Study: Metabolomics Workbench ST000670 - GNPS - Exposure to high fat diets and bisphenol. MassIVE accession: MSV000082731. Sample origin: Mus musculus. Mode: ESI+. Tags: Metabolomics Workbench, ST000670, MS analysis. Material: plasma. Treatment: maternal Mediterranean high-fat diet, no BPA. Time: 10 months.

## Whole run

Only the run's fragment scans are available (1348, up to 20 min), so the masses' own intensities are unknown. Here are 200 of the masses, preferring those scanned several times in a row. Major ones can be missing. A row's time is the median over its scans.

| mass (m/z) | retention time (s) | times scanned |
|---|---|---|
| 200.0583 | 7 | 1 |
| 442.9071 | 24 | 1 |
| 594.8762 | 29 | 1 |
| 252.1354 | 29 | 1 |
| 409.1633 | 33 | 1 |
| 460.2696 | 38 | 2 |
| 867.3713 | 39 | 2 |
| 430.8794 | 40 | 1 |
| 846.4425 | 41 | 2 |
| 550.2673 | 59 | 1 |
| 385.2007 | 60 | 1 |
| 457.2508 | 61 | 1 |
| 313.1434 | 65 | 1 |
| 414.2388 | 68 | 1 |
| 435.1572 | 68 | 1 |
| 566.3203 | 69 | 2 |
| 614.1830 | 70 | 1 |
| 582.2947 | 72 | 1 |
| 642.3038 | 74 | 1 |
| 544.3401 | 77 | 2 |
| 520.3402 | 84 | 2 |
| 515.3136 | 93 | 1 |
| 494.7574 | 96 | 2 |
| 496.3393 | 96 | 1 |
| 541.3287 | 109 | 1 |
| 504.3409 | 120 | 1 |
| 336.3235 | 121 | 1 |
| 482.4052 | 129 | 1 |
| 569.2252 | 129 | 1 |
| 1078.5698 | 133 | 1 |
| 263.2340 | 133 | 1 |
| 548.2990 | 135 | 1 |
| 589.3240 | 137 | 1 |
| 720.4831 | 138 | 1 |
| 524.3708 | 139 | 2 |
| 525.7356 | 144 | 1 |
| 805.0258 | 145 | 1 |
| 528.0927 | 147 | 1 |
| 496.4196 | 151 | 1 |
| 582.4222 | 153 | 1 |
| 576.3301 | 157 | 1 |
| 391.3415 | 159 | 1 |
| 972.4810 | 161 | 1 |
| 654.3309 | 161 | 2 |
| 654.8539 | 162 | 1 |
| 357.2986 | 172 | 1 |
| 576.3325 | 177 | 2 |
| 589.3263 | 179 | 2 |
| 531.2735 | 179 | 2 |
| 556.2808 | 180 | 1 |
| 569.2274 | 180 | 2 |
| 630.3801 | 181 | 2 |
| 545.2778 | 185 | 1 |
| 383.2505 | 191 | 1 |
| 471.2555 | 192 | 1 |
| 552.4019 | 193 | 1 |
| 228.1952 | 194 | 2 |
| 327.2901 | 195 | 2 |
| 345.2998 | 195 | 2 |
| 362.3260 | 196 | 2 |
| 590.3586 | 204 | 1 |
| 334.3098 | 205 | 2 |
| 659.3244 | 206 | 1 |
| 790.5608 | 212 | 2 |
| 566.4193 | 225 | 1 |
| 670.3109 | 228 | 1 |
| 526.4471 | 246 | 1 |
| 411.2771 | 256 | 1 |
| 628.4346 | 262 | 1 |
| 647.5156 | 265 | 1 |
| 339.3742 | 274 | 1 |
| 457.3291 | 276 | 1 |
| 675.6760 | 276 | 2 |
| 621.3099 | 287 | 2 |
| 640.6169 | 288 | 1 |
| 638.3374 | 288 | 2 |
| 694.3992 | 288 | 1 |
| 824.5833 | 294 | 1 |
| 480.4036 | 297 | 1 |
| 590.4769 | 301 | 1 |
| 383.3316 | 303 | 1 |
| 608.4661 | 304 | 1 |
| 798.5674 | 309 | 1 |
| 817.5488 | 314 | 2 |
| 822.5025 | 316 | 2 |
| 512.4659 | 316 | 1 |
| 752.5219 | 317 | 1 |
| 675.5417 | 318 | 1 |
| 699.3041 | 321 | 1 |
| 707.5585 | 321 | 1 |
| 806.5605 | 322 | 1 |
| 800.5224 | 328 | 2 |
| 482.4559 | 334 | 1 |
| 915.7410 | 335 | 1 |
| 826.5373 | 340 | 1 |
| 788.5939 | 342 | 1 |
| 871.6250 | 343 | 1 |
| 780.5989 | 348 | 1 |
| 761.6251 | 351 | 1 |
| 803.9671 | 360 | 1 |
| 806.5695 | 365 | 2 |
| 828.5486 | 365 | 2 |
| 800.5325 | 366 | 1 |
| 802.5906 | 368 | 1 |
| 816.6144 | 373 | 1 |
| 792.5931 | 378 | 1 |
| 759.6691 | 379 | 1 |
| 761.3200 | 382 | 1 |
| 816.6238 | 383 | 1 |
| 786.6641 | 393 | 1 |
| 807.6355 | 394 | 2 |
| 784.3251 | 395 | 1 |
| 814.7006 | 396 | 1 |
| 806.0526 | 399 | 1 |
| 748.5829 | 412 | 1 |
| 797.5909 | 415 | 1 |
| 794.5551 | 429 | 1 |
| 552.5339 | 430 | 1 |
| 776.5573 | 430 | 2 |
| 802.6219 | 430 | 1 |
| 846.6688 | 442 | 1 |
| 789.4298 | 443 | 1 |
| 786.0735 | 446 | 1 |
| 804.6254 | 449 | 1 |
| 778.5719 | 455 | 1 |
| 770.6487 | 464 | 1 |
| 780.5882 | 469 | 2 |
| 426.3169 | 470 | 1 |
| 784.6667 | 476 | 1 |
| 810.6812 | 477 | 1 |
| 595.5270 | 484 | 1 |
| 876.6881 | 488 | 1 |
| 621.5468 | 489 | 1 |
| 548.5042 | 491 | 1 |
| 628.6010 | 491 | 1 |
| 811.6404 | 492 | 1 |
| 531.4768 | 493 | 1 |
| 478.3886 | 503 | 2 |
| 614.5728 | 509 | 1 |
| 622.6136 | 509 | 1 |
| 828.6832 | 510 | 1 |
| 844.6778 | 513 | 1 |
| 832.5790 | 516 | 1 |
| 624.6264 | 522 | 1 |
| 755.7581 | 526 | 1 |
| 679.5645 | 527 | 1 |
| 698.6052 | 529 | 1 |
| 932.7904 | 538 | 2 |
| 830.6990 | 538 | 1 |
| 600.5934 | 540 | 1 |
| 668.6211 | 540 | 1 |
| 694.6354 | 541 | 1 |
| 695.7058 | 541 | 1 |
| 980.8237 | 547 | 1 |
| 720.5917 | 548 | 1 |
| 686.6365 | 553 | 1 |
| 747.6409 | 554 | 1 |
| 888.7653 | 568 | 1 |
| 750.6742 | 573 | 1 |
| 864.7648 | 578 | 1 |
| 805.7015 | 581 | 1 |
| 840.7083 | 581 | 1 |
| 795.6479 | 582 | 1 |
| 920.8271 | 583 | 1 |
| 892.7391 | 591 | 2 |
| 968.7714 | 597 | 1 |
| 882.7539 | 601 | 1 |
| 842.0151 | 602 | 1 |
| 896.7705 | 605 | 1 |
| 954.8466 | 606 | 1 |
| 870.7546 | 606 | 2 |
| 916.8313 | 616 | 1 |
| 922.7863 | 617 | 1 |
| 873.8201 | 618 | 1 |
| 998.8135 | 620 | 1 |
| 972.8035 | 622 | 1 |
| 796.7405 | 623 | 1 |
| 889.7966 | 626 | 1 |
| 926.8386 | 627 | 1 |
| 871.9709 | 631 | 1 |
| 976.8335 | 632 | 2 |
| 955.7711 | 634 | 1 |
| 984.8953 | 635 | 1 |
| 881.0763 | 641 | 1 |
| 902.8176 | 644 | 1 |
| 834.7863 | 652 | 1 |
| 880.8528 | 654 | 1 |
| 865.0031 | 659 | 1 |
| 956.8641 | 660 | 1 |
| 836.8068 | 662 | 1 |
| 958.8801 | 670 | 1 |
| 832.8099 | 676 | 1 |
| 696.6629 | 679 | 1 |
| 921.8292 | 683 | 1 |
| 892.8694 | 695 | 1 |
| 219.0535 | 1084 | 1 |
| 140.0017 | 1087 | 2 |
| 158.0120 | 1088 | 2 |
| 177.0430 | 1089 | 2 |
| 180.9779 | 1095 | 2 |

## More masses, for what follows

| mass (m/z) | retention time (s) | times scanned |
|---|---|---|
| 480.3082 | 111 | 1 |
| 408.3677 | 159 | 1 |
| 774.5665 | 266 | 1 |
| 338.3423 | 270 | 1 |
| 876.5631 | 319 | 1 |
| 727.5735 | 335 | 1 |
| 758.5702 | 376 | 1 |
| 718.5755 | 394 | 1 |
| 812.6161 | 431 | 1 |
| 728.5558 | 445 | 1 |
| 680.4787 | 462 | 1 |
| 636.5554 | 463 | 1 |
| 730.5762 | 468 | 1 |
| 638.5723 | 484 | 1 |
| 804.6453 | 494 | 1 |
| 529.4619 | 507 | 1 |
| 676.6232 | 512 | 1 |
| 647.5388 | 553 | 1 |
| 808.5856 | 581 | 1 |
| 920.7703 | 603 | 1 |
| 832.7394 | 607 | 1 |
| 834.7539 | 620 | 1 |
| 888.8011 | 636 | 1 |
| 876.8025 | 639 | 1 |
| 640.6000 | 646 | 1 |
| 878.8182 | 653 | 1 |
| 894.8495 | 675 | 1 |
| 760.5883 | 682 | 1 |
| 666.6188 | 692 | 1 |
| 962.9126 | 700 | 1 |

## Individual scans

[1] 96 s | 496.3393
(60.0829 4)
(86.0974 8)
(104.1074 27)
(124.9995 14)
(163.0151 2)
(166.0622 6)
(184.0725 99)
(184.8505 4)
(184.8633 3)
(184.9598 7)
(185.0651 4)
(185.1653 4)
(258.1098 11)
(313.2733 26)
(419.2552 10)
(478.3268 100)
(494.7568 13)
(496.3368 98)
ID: [M+H]+ of LPC 16:0, C24H50NO7P (rule-based lipid annotation).
Peak formulas, by exact mass: 86.0974 = C5H12N+ | 104.1074 = C5H14NO+ | 124.9995 = C2H6O4P+ | 166.0622 = C5H13NO3P+ | 184.0725 = C5H15NO4P+ | 258.1098 = C8H21NO6P+ | 313.2733 = C19H37O3+ | 419.2552 = C21H40O6P+ | 478.3268 = C24H49NO6P+ (loss of H2O) | 496.3368 = C24H51NO7P+ precursor

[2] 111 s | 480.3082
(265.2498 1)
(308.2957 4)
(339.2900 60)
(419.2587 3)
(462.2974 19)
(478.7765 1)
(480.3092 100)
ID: Level 3: LPE 18:1 | C23H46NO7P | [M+H]+. The chain is known only by its carbons and double bonds.
Peak formulas, by exact mass: 308.2957 = C20H38NO+ | 339.2900 = C21H39O3+ | 419.2587 = C21H40O6P+ (loss of C2H7NO) | 462.2974 = C23H45NO6P+ (loss of H2O) | 480.3092 = C23H47NO7P+ precursor

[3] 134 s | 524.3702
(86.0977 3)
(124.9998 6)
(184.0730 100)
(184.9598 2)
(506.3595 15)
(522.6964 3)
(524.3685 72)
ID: LPC 18:0, C26H54NO7P, [M+H]+ (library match). Belongs to lysophosphatidylcholine.
Peak formulas, by exact mass: 184.0730 = C5H15NO4P+ | 506.3595 = C26H53NO6P+ (loss of H2O) | 524.3685 = C26H55NO7P+ precursor

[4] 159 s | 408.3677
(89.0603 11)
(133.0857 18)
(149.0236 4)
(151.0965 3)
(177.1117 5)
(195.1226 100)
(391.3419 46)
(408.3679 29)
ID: Tentatively 2-[2-[2-(2-tetradecoxyethoxy)ethoxy]ethoxy]ethanol, CCCCCCCCCCCCCCOCCOCCOCCOCCO or a related isomer (C22H46O5, [M+NH4]+).
Peak formulas, by exact mass: 195.1226 = C8H19O5+ | 391.3419 = C22H47O5+ (loss of NH3) | 408.3679 = C22H50NO5+ precursor

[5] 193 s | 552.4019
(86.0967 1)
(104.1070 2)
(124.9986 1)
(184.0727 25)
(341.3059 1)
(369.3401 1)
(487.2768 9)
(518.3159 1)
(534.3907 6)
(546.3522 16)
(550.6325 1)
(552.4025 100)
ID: [M+H]+ of LPC 20:0, C28H58NO7P (rule-based lipid annotation).
Peak formulas, by exact mass: 104.1070 = C5H14NO+ | 184.0727 = C5H15NO4P+ | 534.3907 = C28H57NO6P+ (loss of H2O) | 552.4025 = C28H59NO7P+ precursor

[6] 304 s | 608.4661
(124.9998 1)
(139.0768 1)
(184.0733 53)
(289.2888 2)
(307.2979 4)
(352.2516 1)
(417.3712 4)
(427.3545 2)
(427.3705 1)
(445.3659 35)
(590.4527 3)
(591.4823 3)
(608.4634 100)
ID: A weak lead: LPC 24:0, C32H66NO7P, [M+H]+.
Peak formulas, by exact mass: 184.0733 = C5H15NO4P+ | 289.2888 = C21H37+ | 307.2979 = C21H39O+ | 445.3659 = C29H49O3+ | 590.4527 = C32H65NO6P+ (loss of H2O) | 608.4634 = C32H67NO7P+ precursor

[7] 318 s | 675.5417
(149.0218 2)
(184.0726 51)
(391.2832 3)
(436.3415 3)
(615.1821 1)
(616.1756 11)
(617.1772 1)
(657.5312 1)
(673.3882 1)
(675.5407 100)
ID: Level 3: SM 32:1;O2 | C37H75N2O6P | [M+H]+.
Peak formulas, by exact mass: 184.0726 = C5H15NO4P+ | 675.5407 = C37H76N2O6P+ precursor

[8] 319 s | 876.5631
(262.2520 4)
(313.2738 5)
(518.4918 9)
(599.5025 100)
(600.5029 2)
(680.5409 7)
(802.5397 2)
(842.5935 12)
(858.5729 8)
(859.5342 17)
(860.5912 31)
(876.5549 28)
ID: Lipid: PI 36:4 (C45H79O13P, [M+NH4]+).
Peak formulas, by exact mass: 313.2738 = C19H37O3+ | 518.4918 = C34H64NO2+ | 599.5025 = C39H67O4+ | 680.5409 = C40H75NO5P+ | 859.5342 = C45H80O13P+ (loss of NH3) | 876.5549 = C45H83NO13P+ precursor

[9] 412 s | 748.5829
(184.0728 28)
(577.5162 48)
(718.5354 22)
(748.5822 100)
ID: phosphatidylcholine; PC 33:0; C41H82NO8P; [M+H]+.
Peak formulas, by exact mass: 184.0728 = C5H15NO4P+ | 577.5162 = C37H69O4+ | 718.5354 = C39H77NO8P+ (loss of C2H6) | 748.5822 = C41H83NO8P+ precursor

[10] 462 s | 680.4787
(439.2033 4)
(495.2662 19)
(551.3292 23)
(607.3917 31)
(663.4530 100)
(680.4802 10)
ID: [M+NH4]+ of C42H63O4P, probably Tris(2,4-di-tert-butylphenyl)phosphate, CC(C)(C)c1ccc(OP(=O)(Oc2ccc(C(C)(C)C)cc2C(C)(C)C)Oc2ccc(C(C)(C)C)cc2C(C)(C)C)c(C(C)(C)C)c1. Class: Organic phosphoric acids and derivatives.
Peak formulas, by exact mass: 439.2033 = C26H32O4P+ | 495.2662 = C30H40O4P+ | 551.3292 = C34H48O4P+ | 607.3917 = C38H56O4P+ (loss of C4H11N) | 663.4530 = C42H64O4P+ (loss of NH3) | 680.4802 = C42H67NO4P+ precursor
Structure candidates for C42H63O4P [M+NH4]+, most likely first: Tris(2,4-di-tert-butylphenyl)phosphate, CC(C)(C)c1ccc(OP(=O)(Oc2ccc(C(C)(C)C)cc2C(C)(C)C)Oc2ccc(C(C)(C)C)cc2C(C)(C)C)c(C(C)(C)C)c1 0.73 | tris(3,5-ditert-butylphenyl) phosphate, CC(C)(C)c1cc(OP(=O)(Oc2cc(C(C)(C)C)cc(C(C)(C)C)c2)Oc2cc(C(C)(C)C)cc(C(C)(C)C)c2)cc(C(C)(C)C)c1 0.04 | other 0.23

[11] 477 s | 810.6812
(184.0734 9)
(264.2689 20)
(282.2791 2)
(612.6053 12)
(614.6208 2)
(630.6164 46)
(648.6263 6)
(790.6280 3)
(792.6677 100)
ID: A weak lead: HexCer 42:2;O2, C48H91NO8, [M+H]+.
Peak formulas, by exact mass: 264.2689 = C18H34N+ | 630.6164 = C42H80NO2+ | 648.6263 = C42H82NO3+ | 792.6677 = C48H90NO7+ (loss of H2O)

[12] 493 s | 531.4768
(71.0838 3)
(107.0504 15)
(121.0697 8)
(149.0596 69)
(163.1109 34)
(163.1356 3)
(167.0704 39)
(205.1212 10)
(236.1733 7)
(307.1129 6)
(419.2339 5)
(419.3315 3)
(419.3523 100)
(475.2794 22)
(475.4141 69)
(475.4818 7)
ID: [M+H]+ of C35H62O3; probably Irganox 1076, CCCCCCCCCCCCCCCCCCOC(=O)CCc1cc(C(C)(C)C)c(O)c(C(C)(C)C)c1 or a near isomer. Class: Fatty Acyls.
Peak formulas, by exact mass: 149.0596 = C9H9O2+ | 163.1109 = C11H15O+ | 167.0704 = C9H11O3+ | 205.1212 = C13H17O2+ | 419.3523 = C27H47O3+ | 475.4141 = C31H55O3+ (loss of C4H8)

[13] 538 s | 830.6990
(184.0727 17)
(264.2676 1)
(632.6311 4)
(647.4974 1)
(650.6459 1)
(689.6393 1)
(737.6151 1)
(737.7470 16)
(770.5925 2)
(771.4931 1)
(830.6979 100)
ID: Level 3: PC O-40:1 | C48H96NO7P | [M+H]+.
Peak formulas, by exact mass: 184.0727 = C5H15NO4P+ | 264.2676 = C18H34N+ | 632.6311 = C42H82NO2+ | 647.4974 = C36H72O7P+ | 650.6459 = C42H84NO3+ | 830.6979 = C48H97NO7P+ precursor

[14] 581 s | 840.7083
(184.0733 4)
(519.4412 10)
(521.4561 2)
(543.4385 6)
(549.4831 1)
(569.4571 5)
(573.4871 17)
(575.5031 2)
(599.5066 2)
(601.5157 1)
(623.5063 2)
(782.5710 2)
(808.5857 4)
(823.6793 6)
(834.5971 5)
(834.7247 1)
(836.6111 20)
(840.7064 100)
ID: [M+NH4]+ of TG 50:6, C53H90O6 (rule-based lipid annotation).
Peak formulas, by exact mass: 519.4412 = C33H59O4+ | 521.4561 = C33H61O4+ | 543.4385 = C35H59O4+ | 569.4571 = C37H61O4+ | 573.4871 = C37H65O4+ | 575.5031 = C37H67O4+ | 599.5066 = C39H67O4+ | 601.5157 = C39H69O4+ | 623.5063 = C41H67O4+ | 823.6793 = C53H91O6+ (loss of NH3) | 840.7064 = C53H94NO6+ precursor

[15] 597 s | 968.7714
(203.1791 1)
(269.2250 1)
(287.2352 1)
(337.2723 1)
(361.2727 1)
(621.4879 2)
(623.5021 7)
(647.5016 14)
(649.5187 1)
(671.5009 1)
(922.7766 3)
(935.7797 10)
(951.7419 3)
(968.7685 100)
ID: Level 3: TG 60:12 | C63H98O6 | [M+NH4]+.
Peak formulas, by exact mass: 203.1791 = C15H23+ | 269.2250 = C20H29+ | 287.2352 = C20H31O+ | 337.2723 = C21H37O3+ | 361.2727 = C23H37O3+ | 621.4879 = C41H65O4+ | 623.5021 = C41H67O4+ | 647.5016 = C43H67O4+ | 649.5187 = C43H69O4+ | 671.5009 = C45H67O4+ | 951.7419 = C63H99O6+ (loss of NH3) | 968.7685 = C63H102NO6+ precursor

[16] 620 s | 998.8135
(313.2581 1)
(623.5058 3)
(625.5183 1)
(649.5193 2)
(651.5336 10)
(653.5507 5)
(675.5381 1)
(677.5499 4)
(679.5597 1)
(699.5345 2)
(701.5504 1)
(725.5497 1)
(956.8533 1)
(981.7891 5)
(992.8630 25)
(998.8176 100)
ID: Level 3: TG 62:11 | C65H104O6 | [M+NH4]+.
Peak formulas, by exact mass: 623.5058 = C41H67O4+ | 649.5193 = C43H69O4+ | 651.5336 = C43H71O4+ | 653.5507 = C43H73O4+ | 675.5381 = C45H71O4+ | 677.5499 = C45H73O4+ | 699.5345 = C47H71O4+ | 981.7891 = C65H105O6+ (loss of NH3) | 998.8176 = C65H108NO6+ precursor

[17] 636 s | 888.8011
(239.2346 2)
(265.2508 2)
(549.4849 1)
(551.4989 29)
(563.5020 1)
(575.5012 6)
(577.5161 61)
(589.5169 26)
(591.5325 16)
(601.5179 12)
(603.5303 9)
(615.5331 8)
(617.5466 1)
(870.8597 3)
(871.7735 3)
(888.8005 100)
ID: Level 3: TG 53:3 | C56H102O6 | [M+NH4]+.
Peak formulas, by exact mass: 575.5012 = C37H67O4+ | 577.5161 = C37H69O4+ | 589.5169 = C38H69O4+ | 591.5325 = C38H71O4+ | 601.5179 = C39H69O4+ | 615.5331 = C40H71O4+ | 871.7735 = C56H103O6+ (loss of NH3) | 888.8005 = C56H106NO6+ precursor

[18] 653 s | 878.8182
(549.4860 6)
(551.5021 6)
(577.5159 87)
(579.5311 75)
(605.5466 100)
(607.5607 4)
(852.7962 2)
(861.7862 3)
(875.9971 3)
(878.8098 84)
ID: triacylglycerol; TG 52:1; C55H104O6; [M+NH4]+. Only the total of carbons and double bonds is known.
Peak formulas, by exact mass: 549.4860 = C35H65O4+ | 551.5021 = C35H67O4+ | 577.5159 = C37H69O4+ | 579.5311 = C37H71O4+ | 605.5466 = C39H73O4+ | 878.8098 = C55H108NO6+ precursor

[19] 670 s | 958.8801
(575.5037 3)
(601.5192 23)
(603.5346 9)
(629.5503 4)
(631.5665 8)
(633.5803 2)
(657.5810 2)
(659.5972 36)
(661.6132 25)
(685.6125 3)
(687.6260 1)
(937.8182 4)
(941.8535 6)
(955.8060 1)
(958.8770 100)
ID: [M+NH4]+ of TG 58:3, C61H112O6 (rule-based lipid annotation). Sum composition; the individual chains are not resolved.
Peak formulas, by exact mass: 575.5037 = C37H67O4+ | 601.5192 = C39H69O4+ | 603.5346 = C39H71O4+ | 629.5503 = C41H73O4+ | 631.5665 = C41H75O4+ | 633.5803 = C41H77O4+ | 657.5810 = C43H77O4+ | 659.5972 = C43H79O4+ | 661.6132 = C43H81O4+ | 685.6125 = C45H81O4+ | 941.8535 = C61H113O6+ (loss of NH3) | 958.8770 = C61H116NO6+ precursor

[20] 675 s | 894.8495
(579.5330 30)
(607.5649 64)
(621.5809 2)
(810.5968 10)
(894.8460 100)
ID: Lipid: TG 53:0 (C56H108O6, [M+NH4]+).
Peak formulas, by exact mass: 579.5330 = C37H71O4+ | 607.5649 = C39H75O4+ | 894.8460 = C56H112NO6+ precursor

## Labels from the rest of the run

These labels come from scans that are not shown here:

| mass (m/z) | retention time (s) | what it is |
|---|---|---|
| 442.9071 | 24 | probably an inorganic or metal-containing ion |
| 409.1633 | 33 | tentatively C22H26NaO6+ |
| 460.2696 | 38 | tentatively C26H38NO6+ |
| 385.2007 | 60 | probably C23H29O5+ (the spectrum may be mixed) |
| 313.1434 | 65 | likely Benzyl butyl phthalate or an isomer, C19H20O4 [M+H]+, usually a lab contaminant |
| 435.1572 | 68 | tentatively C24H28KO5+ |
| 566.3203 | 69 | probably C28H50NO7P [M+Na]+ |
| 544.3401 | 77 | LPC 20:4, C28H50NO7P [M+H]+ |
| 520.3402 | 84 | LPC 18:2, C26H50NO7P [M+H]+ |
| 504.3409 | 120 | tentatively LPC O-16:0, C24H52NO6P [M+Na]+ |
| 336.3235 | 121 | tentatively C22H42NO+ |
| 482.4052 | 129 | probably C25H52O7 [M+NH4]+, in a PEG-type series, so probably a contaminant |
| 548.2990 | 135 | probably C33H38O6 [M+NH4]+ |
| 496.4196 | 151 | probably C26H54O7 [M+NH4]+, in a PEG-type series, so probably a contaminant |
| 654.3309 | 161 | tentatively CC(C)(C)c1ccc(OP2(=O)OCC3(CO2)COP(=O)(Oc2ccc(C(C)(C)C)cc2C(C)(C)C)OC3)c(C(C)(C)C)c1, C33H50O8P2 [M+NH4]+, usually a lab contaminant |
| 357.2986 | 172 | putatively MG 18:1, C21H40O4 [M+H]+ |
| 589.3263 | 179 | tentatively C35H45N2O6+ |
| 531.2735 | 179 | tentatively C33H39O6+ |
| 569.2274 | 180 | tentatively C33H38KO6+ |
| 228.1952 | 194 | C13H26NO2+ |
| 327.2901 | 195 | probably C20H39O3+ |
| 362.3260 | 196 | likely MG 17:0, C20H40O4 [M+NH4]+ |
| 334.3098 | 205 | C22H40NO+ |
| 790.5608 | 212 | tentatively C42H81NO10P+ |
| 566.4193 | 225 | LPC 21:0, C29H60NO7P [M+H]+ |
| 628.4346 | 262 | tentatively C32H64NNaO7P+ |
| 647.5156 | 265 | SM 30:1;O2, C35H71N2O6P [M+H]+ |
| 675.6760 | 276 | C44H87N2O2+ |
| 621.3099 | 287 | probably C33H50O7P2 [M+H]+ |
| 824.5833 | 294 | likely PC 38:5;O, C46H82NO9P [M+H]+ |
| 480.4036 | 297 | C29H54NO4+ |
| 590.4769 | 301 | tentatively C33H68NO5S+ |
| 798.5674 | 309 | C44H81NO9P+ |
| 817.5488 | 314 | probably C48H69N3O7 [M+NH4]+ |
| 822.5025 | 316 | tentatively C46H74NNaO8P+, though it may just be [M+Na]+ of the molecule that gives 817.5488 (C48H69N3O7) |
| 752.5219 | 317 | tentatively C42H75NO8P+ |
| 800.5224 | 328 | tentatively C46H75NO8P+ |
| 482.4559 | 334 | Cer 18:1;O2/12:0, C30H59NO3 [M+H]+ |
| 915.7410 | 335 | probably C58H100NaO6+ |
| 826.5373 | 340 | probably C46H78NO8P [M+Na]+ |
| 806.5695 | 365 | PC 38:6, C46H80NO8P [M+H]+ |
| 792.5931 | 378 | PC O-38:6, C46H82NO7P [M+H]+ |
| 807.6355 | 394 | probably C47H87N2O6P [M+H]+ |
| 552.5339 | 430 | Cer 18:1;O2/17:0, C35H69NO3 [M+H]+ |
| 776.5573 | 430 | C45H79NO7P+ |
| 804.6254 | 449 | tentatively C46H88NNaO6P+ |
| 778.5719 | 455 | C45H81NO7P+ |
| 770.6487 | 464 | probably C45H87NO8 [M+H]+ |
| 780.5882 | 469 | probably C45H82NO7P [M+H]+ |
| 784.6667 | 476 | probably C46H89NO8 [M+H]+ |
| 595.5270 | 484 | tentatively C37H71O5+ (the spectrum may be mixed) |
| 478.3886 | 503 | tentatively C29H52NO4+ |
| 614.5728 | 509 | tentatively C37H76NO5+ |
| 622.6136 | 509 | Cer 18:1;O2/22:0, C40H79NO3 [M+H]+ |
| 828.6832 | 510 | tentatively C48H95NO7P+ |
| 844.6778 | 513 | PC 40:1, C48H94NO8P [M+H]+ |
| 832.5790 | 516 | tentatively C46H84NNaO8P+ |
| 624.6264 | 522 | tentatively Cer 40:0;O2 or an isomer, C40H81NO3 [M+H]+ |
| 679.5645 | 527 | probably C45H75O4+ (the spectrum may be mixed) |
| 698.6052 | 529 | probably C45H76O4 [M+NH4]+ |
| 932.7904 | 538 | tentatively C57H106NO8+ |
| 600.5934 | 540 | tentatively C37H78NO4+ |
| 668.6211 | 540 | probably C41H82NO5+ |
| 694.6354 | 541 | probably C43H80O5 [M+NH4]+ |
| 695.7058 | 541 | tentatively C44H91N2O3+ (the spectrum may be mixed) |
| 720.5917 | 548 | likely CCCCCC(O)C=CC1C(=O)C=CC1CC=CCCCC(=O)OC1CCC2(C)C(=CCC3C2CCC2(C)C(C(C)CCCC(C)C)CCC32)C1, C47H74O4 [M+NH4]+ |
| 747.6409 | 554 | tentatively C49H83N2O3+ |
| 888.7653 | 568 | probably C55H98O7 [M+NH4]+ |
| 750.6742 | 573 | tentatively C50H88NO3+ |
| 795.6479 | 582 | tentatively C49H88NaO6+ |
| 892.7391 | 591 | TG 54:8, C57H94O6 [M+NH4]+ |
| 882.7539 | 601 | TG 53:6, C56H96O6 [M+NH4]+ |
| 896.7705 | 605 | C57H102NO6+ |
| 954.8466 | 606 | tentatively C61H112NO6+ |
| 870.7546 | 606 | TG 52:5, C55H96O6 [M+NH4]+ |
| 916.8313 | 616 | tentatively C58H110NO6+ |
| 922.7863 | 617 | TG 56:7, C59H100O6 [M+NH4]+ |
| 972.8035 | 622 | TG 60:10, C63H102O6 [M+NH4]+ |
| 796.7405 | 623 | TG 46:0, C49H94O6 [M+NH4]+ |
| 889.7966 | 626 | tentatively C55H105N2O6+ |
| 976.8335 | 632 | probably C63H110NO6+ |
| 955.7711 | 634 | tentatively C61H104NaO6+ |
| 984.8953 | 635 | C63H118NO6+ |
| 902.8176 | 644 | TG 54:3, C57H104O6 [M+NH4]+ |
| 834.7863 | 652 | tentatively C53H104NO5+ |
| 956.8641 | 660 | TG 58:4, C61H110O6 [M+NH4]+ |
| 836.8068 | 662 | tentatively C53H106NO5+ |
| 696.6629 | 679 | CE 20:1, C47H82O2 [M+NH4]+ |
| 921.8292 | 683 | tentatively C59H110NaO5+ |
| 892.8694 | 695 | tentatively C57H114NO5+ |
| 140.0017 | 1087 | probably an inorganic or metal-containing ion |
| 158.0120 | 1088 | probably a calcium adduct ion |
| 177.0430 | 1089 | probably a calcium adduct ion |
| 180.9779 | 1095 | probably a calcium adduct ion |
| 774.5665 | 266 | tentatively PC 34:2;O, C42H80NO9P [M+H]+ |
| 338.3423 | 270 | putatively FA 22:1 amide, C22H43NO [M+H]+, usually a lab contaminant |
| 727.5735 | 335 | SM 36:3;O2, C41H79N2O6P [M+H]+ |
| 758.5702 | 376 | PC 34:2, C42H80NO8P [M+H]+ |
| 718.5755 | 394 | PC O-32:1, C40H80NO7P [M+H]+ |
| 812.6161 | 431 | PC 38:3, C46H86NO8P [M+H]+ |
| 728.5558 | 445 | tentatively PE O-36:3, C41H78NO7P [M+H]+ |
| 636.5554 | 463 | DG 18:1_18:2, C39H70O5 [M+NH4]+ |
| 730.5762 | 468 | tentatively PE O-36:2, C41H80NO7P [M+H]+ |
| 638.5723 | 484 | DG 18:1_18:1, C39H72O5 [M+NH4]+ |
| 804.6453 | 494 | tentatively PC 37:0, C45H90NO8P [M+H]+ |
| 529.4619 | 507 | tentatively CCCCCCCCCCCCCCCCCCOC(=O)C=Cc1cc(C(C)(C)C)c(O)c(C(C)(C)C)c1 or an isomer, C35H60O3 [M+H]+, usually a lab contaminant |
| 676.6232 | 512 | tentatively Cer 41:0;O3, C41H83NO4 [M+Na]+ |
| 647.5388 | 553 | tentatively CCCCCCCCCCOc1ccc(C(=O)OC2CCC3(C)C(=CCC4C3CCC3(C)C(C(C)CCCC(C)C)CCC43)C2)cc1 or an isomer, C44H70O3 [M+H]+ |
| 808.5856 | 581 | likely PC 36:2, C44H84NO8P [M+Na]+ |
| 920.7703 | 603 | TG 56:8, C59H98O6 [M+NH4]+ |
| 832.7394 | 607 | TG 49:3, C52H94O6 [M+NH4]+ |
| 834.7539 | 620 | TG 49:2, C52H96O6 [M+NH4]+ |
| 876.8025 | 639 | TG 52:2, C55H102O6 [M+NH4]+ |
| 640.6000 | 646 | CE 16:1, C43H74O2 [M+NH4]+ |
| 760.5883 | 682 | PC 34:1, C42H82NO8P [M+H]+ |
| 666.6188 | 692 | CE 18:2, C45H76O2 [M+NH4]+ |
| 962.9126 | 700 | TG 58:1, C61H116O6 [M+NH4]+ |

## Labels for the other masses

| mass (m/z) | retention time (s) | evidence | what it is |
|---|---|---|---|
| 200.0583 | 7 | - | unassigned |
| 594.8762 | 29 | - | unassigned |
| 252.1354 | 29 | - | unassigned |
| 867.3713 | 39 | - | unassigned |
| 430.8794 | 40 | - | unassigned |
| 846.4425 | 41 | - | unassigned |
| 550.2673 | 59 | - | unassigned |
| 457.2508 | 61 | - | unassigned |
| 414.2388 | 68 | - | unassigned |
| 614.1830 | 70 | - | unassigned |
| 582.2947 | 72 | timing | probably [M+K]+ of the molecule that gives 544.3401 (LPC 20:4) |
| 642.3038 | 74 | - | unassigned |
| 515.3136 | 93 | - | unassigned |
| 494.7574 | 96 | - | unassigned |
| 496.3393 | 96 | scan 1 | LPC 16:0, C24H50NO7P [M+H]+ |
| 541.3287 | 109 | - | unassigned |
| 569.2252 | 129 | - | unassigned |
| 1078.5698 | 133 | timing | probably [2M+NH4]+ of the molecule that gives 548.2990 (C33H38O6) |
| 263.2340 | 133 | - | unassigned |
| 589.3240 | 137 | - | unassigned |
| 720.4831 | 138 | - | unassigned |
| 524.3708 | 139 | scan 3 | putatively LPC 18:0, C26H54NO7P [M+H]+ |
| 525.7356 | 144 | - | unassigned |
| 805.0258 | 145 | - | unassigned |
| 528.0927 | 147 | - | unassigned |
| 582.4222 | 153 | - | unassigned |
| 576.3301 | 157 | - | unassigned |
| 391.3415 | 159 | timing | probably [M+H]+ of the molecule that gives 408.3677 (C22H46O5), usually a lab contaminant |
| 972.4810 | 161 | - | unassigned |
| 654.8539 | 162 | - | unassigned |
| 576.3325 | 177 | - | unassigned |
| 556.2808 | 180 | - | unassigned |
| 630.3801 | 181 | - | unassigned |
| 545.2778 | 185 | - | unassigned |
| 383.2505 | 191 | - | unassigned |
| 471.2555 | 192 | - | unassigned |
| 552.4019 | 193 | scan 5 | LPC 20:0, C28H58NO7P [M+H]+ |
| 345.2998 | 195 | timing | probably [M+H]+ of the molecule that gives 362.3260 (likely MG 17:0) |
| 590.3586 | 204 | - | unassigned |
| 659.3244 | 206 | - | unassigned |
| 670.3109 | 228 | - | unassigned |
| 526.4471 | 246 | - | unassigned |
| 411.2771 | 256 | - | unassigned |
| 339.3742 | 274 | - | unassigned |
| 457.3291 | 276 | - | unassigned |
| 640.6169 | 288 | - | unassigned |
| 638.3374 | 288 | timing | probably [M+NH4]+ of the molecule that gives 621.3099 (C33H50O7P2) |
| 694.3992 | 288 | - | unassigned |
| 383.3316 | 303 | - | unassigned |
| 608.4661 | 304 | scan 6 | tentatively LPC 24:0, C32H66NO7P [M+H]+ |
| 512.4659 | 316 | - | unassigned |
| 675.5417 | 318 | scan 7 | SM 32:1;O2, C37H75N2O6P [M+H]+ |
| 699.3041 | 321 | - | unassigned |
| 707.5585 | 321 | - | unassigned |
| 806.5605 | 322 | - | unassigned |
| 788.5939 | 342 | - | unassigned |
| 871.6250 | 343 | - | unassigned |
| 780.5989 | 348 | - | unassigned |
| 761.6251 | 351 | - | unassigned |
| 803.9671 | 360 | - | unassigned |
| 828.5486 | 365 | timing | probably [M+Na]+ of the molecule that gives 806.5695 (PC 38:6) |
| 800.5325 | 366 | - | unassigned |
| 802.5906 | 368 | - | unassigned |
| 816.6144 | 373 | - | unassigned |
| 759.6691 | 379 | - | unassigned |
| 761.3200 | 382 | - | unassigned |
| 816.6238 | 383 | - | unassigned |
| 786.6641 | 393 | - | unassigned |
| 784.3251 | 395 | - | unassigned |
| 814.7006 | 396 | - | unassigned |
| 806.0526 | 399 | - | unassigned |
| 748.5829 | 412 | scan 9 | PC 33:0, C41H82NO8P [M+H]+ |
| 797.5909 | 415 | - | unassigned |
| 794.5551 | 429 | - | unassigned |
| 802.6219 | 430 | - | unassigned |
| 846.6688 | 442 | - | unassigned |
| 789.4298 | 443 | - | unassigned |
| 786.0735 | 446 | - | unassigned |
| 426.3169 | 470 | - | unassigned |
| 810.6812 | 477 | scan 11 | tentatively HexCer 42:2;O2, C48H91NO8 [M+H]+ |
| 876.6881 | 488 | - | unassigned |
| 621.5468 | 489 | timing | probably [M+H]+ of the molecule that gives 638.5723 (DG 18:1_18:1) |
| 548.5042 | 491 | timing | probably [M+NH4]+ of the molecule that gives 531.4768 (likely Irganox 1076 or an isomer), usually a lab contaminant |
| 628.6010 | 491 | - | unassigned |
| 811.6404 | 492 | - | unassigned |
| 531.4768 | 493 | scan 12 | likely Irganox 1076 or an isomer, C35H62O3 [M+H]+, usually a lab contaminant |
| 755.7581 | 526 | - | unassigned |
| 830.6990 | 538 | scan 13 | PC O-40:1, C48H96NO7P [M+H]+ |
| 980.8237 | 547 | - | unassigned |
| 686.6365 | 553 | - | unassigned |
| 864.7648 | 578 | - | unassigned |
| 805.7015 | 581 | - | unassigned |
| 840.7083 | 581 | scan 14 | TG 50:6, C53H90O6 [M+NH4]+ |
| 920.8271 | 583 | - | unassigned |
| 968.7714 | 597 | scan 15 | TG 60:12, C63H98O6 [M+NH4]+ |
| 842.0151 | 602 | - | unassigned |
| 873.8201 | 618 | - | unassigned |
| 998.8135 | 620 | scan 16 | TG 62:11, C65H104O6 [M+NH4]+ |
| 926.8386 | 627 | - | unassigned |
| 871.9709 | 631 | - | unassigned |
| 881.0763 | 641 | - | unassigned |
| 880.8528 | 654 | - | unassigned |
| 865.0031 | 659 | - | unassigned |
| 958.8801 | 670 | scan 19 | TG 58:3, C61H112O6 [M+NH4]+ |
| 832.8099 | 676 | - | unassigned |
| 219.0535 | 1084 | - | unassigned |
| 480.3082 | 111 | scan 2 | LPE 18:1, C23H46NO7P [M+H]+ |
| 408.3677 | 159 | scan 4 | tentatively 2-[2-[2-(2-tetradecoxyethoxy)ethoxy]ethoxy]ethanol or an isomer, C22H46O5 [M+NH4]+, usually a lab contaminant |
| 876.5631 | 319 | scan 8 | PI 36:4, C45H79O13P [M+NH4]+ |
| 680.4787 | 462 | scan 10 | likely Tris(2,4-di-tert-butylphenyl)phosphate, C42H63O4P [M+NH4]+, usually a lab contaminant |
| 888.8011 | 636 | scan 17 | TG 53:3, C56H102O6 [M+NH4]+ |
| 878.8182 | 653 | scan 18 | TG 52:1, C55H104O6 [M+NH4]+ |
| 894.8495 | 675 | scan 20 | TG 53:0, C56H108O6 [M+NH4]+ |

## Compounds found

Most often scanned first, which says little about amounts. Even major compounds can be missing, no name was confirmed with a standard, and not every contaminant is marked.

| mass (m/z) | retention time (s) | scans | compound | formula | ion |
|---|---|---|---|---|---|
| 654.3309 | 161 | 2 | tentatively CC(C)(C)c1ccc(OP2(=O)OCC3(CO2)COP(=O)(Oc2ccc(C(C)(C)C)cc2C(C)(C)C)OC3)c(C(C)(C)C)c1, usually a lab contaminant | C33H50O8P2 | [M+NH4]+ |
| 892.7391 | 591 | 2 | TG 54:8 | C57H94O6 | [M+NH4]+ |
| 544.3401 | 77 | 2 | LPC 20:4 | C28H50NO7P | [M+H]+ |
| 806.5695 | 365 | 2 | PC 38:6 | C46H80NO8P | [M+H]+ |
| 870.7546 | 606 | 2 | TG 52:5 | C55H96O6 | [M+NH4]+ |
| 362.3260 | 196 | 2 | likely MG 17:0 | C20H40O4 | [M+NH4]+ |
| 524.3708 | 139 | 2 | putatively LPC 18:0 | C26H54NO7P | [M+H]+ |
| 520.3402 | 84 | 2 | LPC 18:2 | C26H50NO7P | [M+H]+ |
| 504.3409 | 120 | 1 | tentatively LPC O-16:0 | C24H52NO6P | [M+Na]+ |
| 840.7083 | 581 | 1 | TG 50:6 | C53H90O6 | [M+NH4]+ |
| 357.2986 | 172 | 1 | putatively MG 18:1 | C21H40O4 | [M+H]+ |
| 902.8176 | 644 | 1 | TG 54:3 | C57H104O6 | [M+NH4]+ |
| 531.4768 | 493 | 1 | likely Irganox 1076 or an isomer, usually a lab contaminant | C35H62O3 | [M+H]+ |
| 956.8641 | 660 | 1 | TG 58:4 | C61H110O6 | [M+NH4]+ |
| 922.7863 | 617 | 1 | TG 56:7 | C59H100O6 | [M+NH4]+ |
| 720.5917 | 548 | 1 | likely CCCCCC(O)C=CC1C(=O)C=CC1CC=CCCCC(=O)OC1CCC2(C)C(=CCC3C2CCC2(C)C(C(C)CCCC(C)C)CCC32)C1 | C47H74O4 | [M+NH4]+ |
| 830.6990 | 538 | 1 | PC O-40:1 | C48H96NO7P | [M+H]+ |
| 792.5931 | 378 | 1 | PC O-38:6 | C46H82NO7P | [M+H]+ |
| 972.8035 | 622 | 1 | TG 60:10 | C63H102O6 | [M+NH4]+ |
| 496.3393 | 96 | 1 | LPC 16:0 | C24H50NO7P | [M+H]+ |
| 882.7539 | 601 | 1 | TG 53:6 | C56H96O6 | [M+NH4]+ |
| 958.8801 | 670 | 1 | TG 58:3 | C61H112O6 | [M+NH4]+ |
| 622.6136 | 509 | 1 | Cer 18:1;O2/22:0 | C40H79NO3 | [M+H]+ |
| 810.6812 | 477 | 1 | tentatively HexCer 42:2;O2 | C48H91NO8 | [M+H]+ |
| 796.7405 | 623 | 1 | TG 46:0 | C49H94O6 | [M+NH4]+ |
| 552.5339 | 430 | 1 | Cer 18:1;O2/17:0 | C35H69NO3 | [M+H]+ |
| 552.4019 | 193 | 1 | LPC 20:0 | C28H58NO7P | [M+H]+ |
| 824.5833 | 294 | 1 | likely PC 38:5;O | C46H82NO9P | [M+H]+ |
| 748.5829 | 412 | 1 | PC 33:0 | C41H82NO8P | [M+H]+ |
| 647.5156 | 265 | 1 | SM 30:1;O2 | C35H71N2O6P | [M+H]+ |
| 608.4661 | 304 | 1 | tentatively LPC 24:0 | C32H66NO7P | [M+H]+ |
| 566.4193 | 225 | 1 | LPC 21:0 | C29H60NO7P | [M+H]+ |
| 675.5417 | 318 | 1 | SM 32:1;O2 | C37H75N2O6P | [M+H]+ |
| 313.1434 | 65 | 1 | likely Benzyl butyl phthalate or an isomer, usually a lab contaminant | C19H20O4 | [M+H]+ |
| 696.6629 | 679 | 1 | CE 20:1 | C47H82O2 | [M+NH4]+ |
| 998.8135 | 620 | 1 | TG 62:11 | C65H104O6 | [M+NH4]+ |
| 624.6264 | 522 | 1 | tentatively Cer 40:0;O2 or an isomer | C40H81NO3 | [M+H]+ |
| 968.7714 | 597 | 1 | TG 60:12 | C63H98O6 | [M+NH4]+ |
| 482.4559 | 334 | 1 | Cer 18:1;O2/12:0 | C30H59NO3 | [M+H]+ |
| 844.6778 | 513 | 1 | PC 40:1 | C48H94NO8P | [M+H]+ |
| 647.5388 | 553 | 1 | tentatively CCCCCCCCCCOc1ccc(C(=O)OC2CCC3(C)C(=CCC4C3CCC3(C)C(C(C)CCCC(C)C)CCC43)C2)cc1 or an isomer | C44H70O3 | [M+H]+ |
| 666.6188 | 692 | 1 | CE 18:2 | C45H76O2 | [M+NH4]+ |
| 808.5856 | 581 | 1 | likely PC 36:2 | C44H84NO8P | [M+Na]+ |
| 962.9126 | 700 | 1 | TG 58:1 | C61H116O6 | [M+NH4]+ |
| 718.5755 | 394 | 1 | PC O-32:1 | C40H80NO7P | [M+H]+ |
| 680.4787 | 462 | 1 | likely Tris(2,4-di-tert-butylphenyl)phosphate, usually a lab contaminant | C42H63O4P | [M+NH4]+ |
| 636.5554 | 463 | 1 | DG 18:1_18:2 | C39H70O5 | [M+NH4]+ |
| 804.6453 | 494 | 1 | tentatively PC 37:0 | C45H90NO8P | [M+H]+ |
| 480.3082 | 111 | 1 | LPE 18:1 | C23H46NO7P | [M+H]+ |
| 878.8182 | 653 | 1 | TG 52:1 | C55H104O6 | [M+NH4]+ |
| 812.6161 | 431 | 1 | PC 38:3 | C46H86NO8P | [M+H]+ |
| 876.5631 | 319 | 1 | PI 36:4 | C45H79O13P | [M+NH4]+ |
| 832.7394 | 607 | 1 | TG 49:3 | C52H94O6 | [M+NH4]+ |
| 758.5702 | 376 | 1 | PC 34:2 | C42H80NO8P | [M+H]+ |
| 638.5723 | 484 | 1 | DG 18:1_18:1 | C39H72O5 | [M+NH4]+ |
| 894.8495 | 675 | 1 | TG 53:0 | C56H108O6 | [M+NH4]+ |
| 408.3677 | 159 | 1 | tentatively 2-[2-[2-(2-tetradecoxyethoxy)ethoxy]ethoxy]ethanol or an isomer, usually a lab contaminant | C22H46O5 | [M+NH4]+ |
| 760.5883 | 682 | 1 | PC 34:1 | C42H82NO8P | [M+H]+ |
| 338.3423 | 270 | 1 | putatively FA 22:1 amide, usually a lab contaminant | C22H43NO | [M+H]+ |
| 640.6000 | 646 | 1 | CE 16:1 | C43H74O2 | [M+NH4]+ |
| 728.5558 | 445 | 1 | tentatively PE O-36:3 | C41H78NO7P | [M+H]+ |
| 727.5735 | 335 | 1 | SM 36:3;O2 | C41H79N2O6P | [M+H]+ |
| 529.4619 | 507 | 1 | tentatively CCCCCCCCCCCCCCCCCCOC(=O)C=Cc1cc(C(C)(C)C)c(O)c(C(C)(C)C)c1 or an isomer, usually a lab contaminant | C35H60O3 | [M+H]+ |
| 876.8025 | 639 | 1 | TG 52:2 | C55H102O6 | [M+NH4]+ |
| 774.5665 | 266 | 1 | tentatively PC 34:2;O | C42H80NO9P | [M+H]+ |
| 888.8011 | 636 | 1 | TG 53:3 | C56H102O6 | [M+NH4]+ |
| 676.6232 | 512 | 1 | tentatively Cer 41:0;O3 | C41H83NO4 | [M+Na]+ |
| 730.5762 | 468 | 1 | tentatively PE O-36:2 | C41H80NO7P | [M+H]+ |
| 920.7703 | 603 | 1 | TG 56:8 | C59H98O6 | [M+NH4]+ |
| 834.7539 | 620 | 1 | TG 49:2 | C52H96O6 | [M+NH4]+ |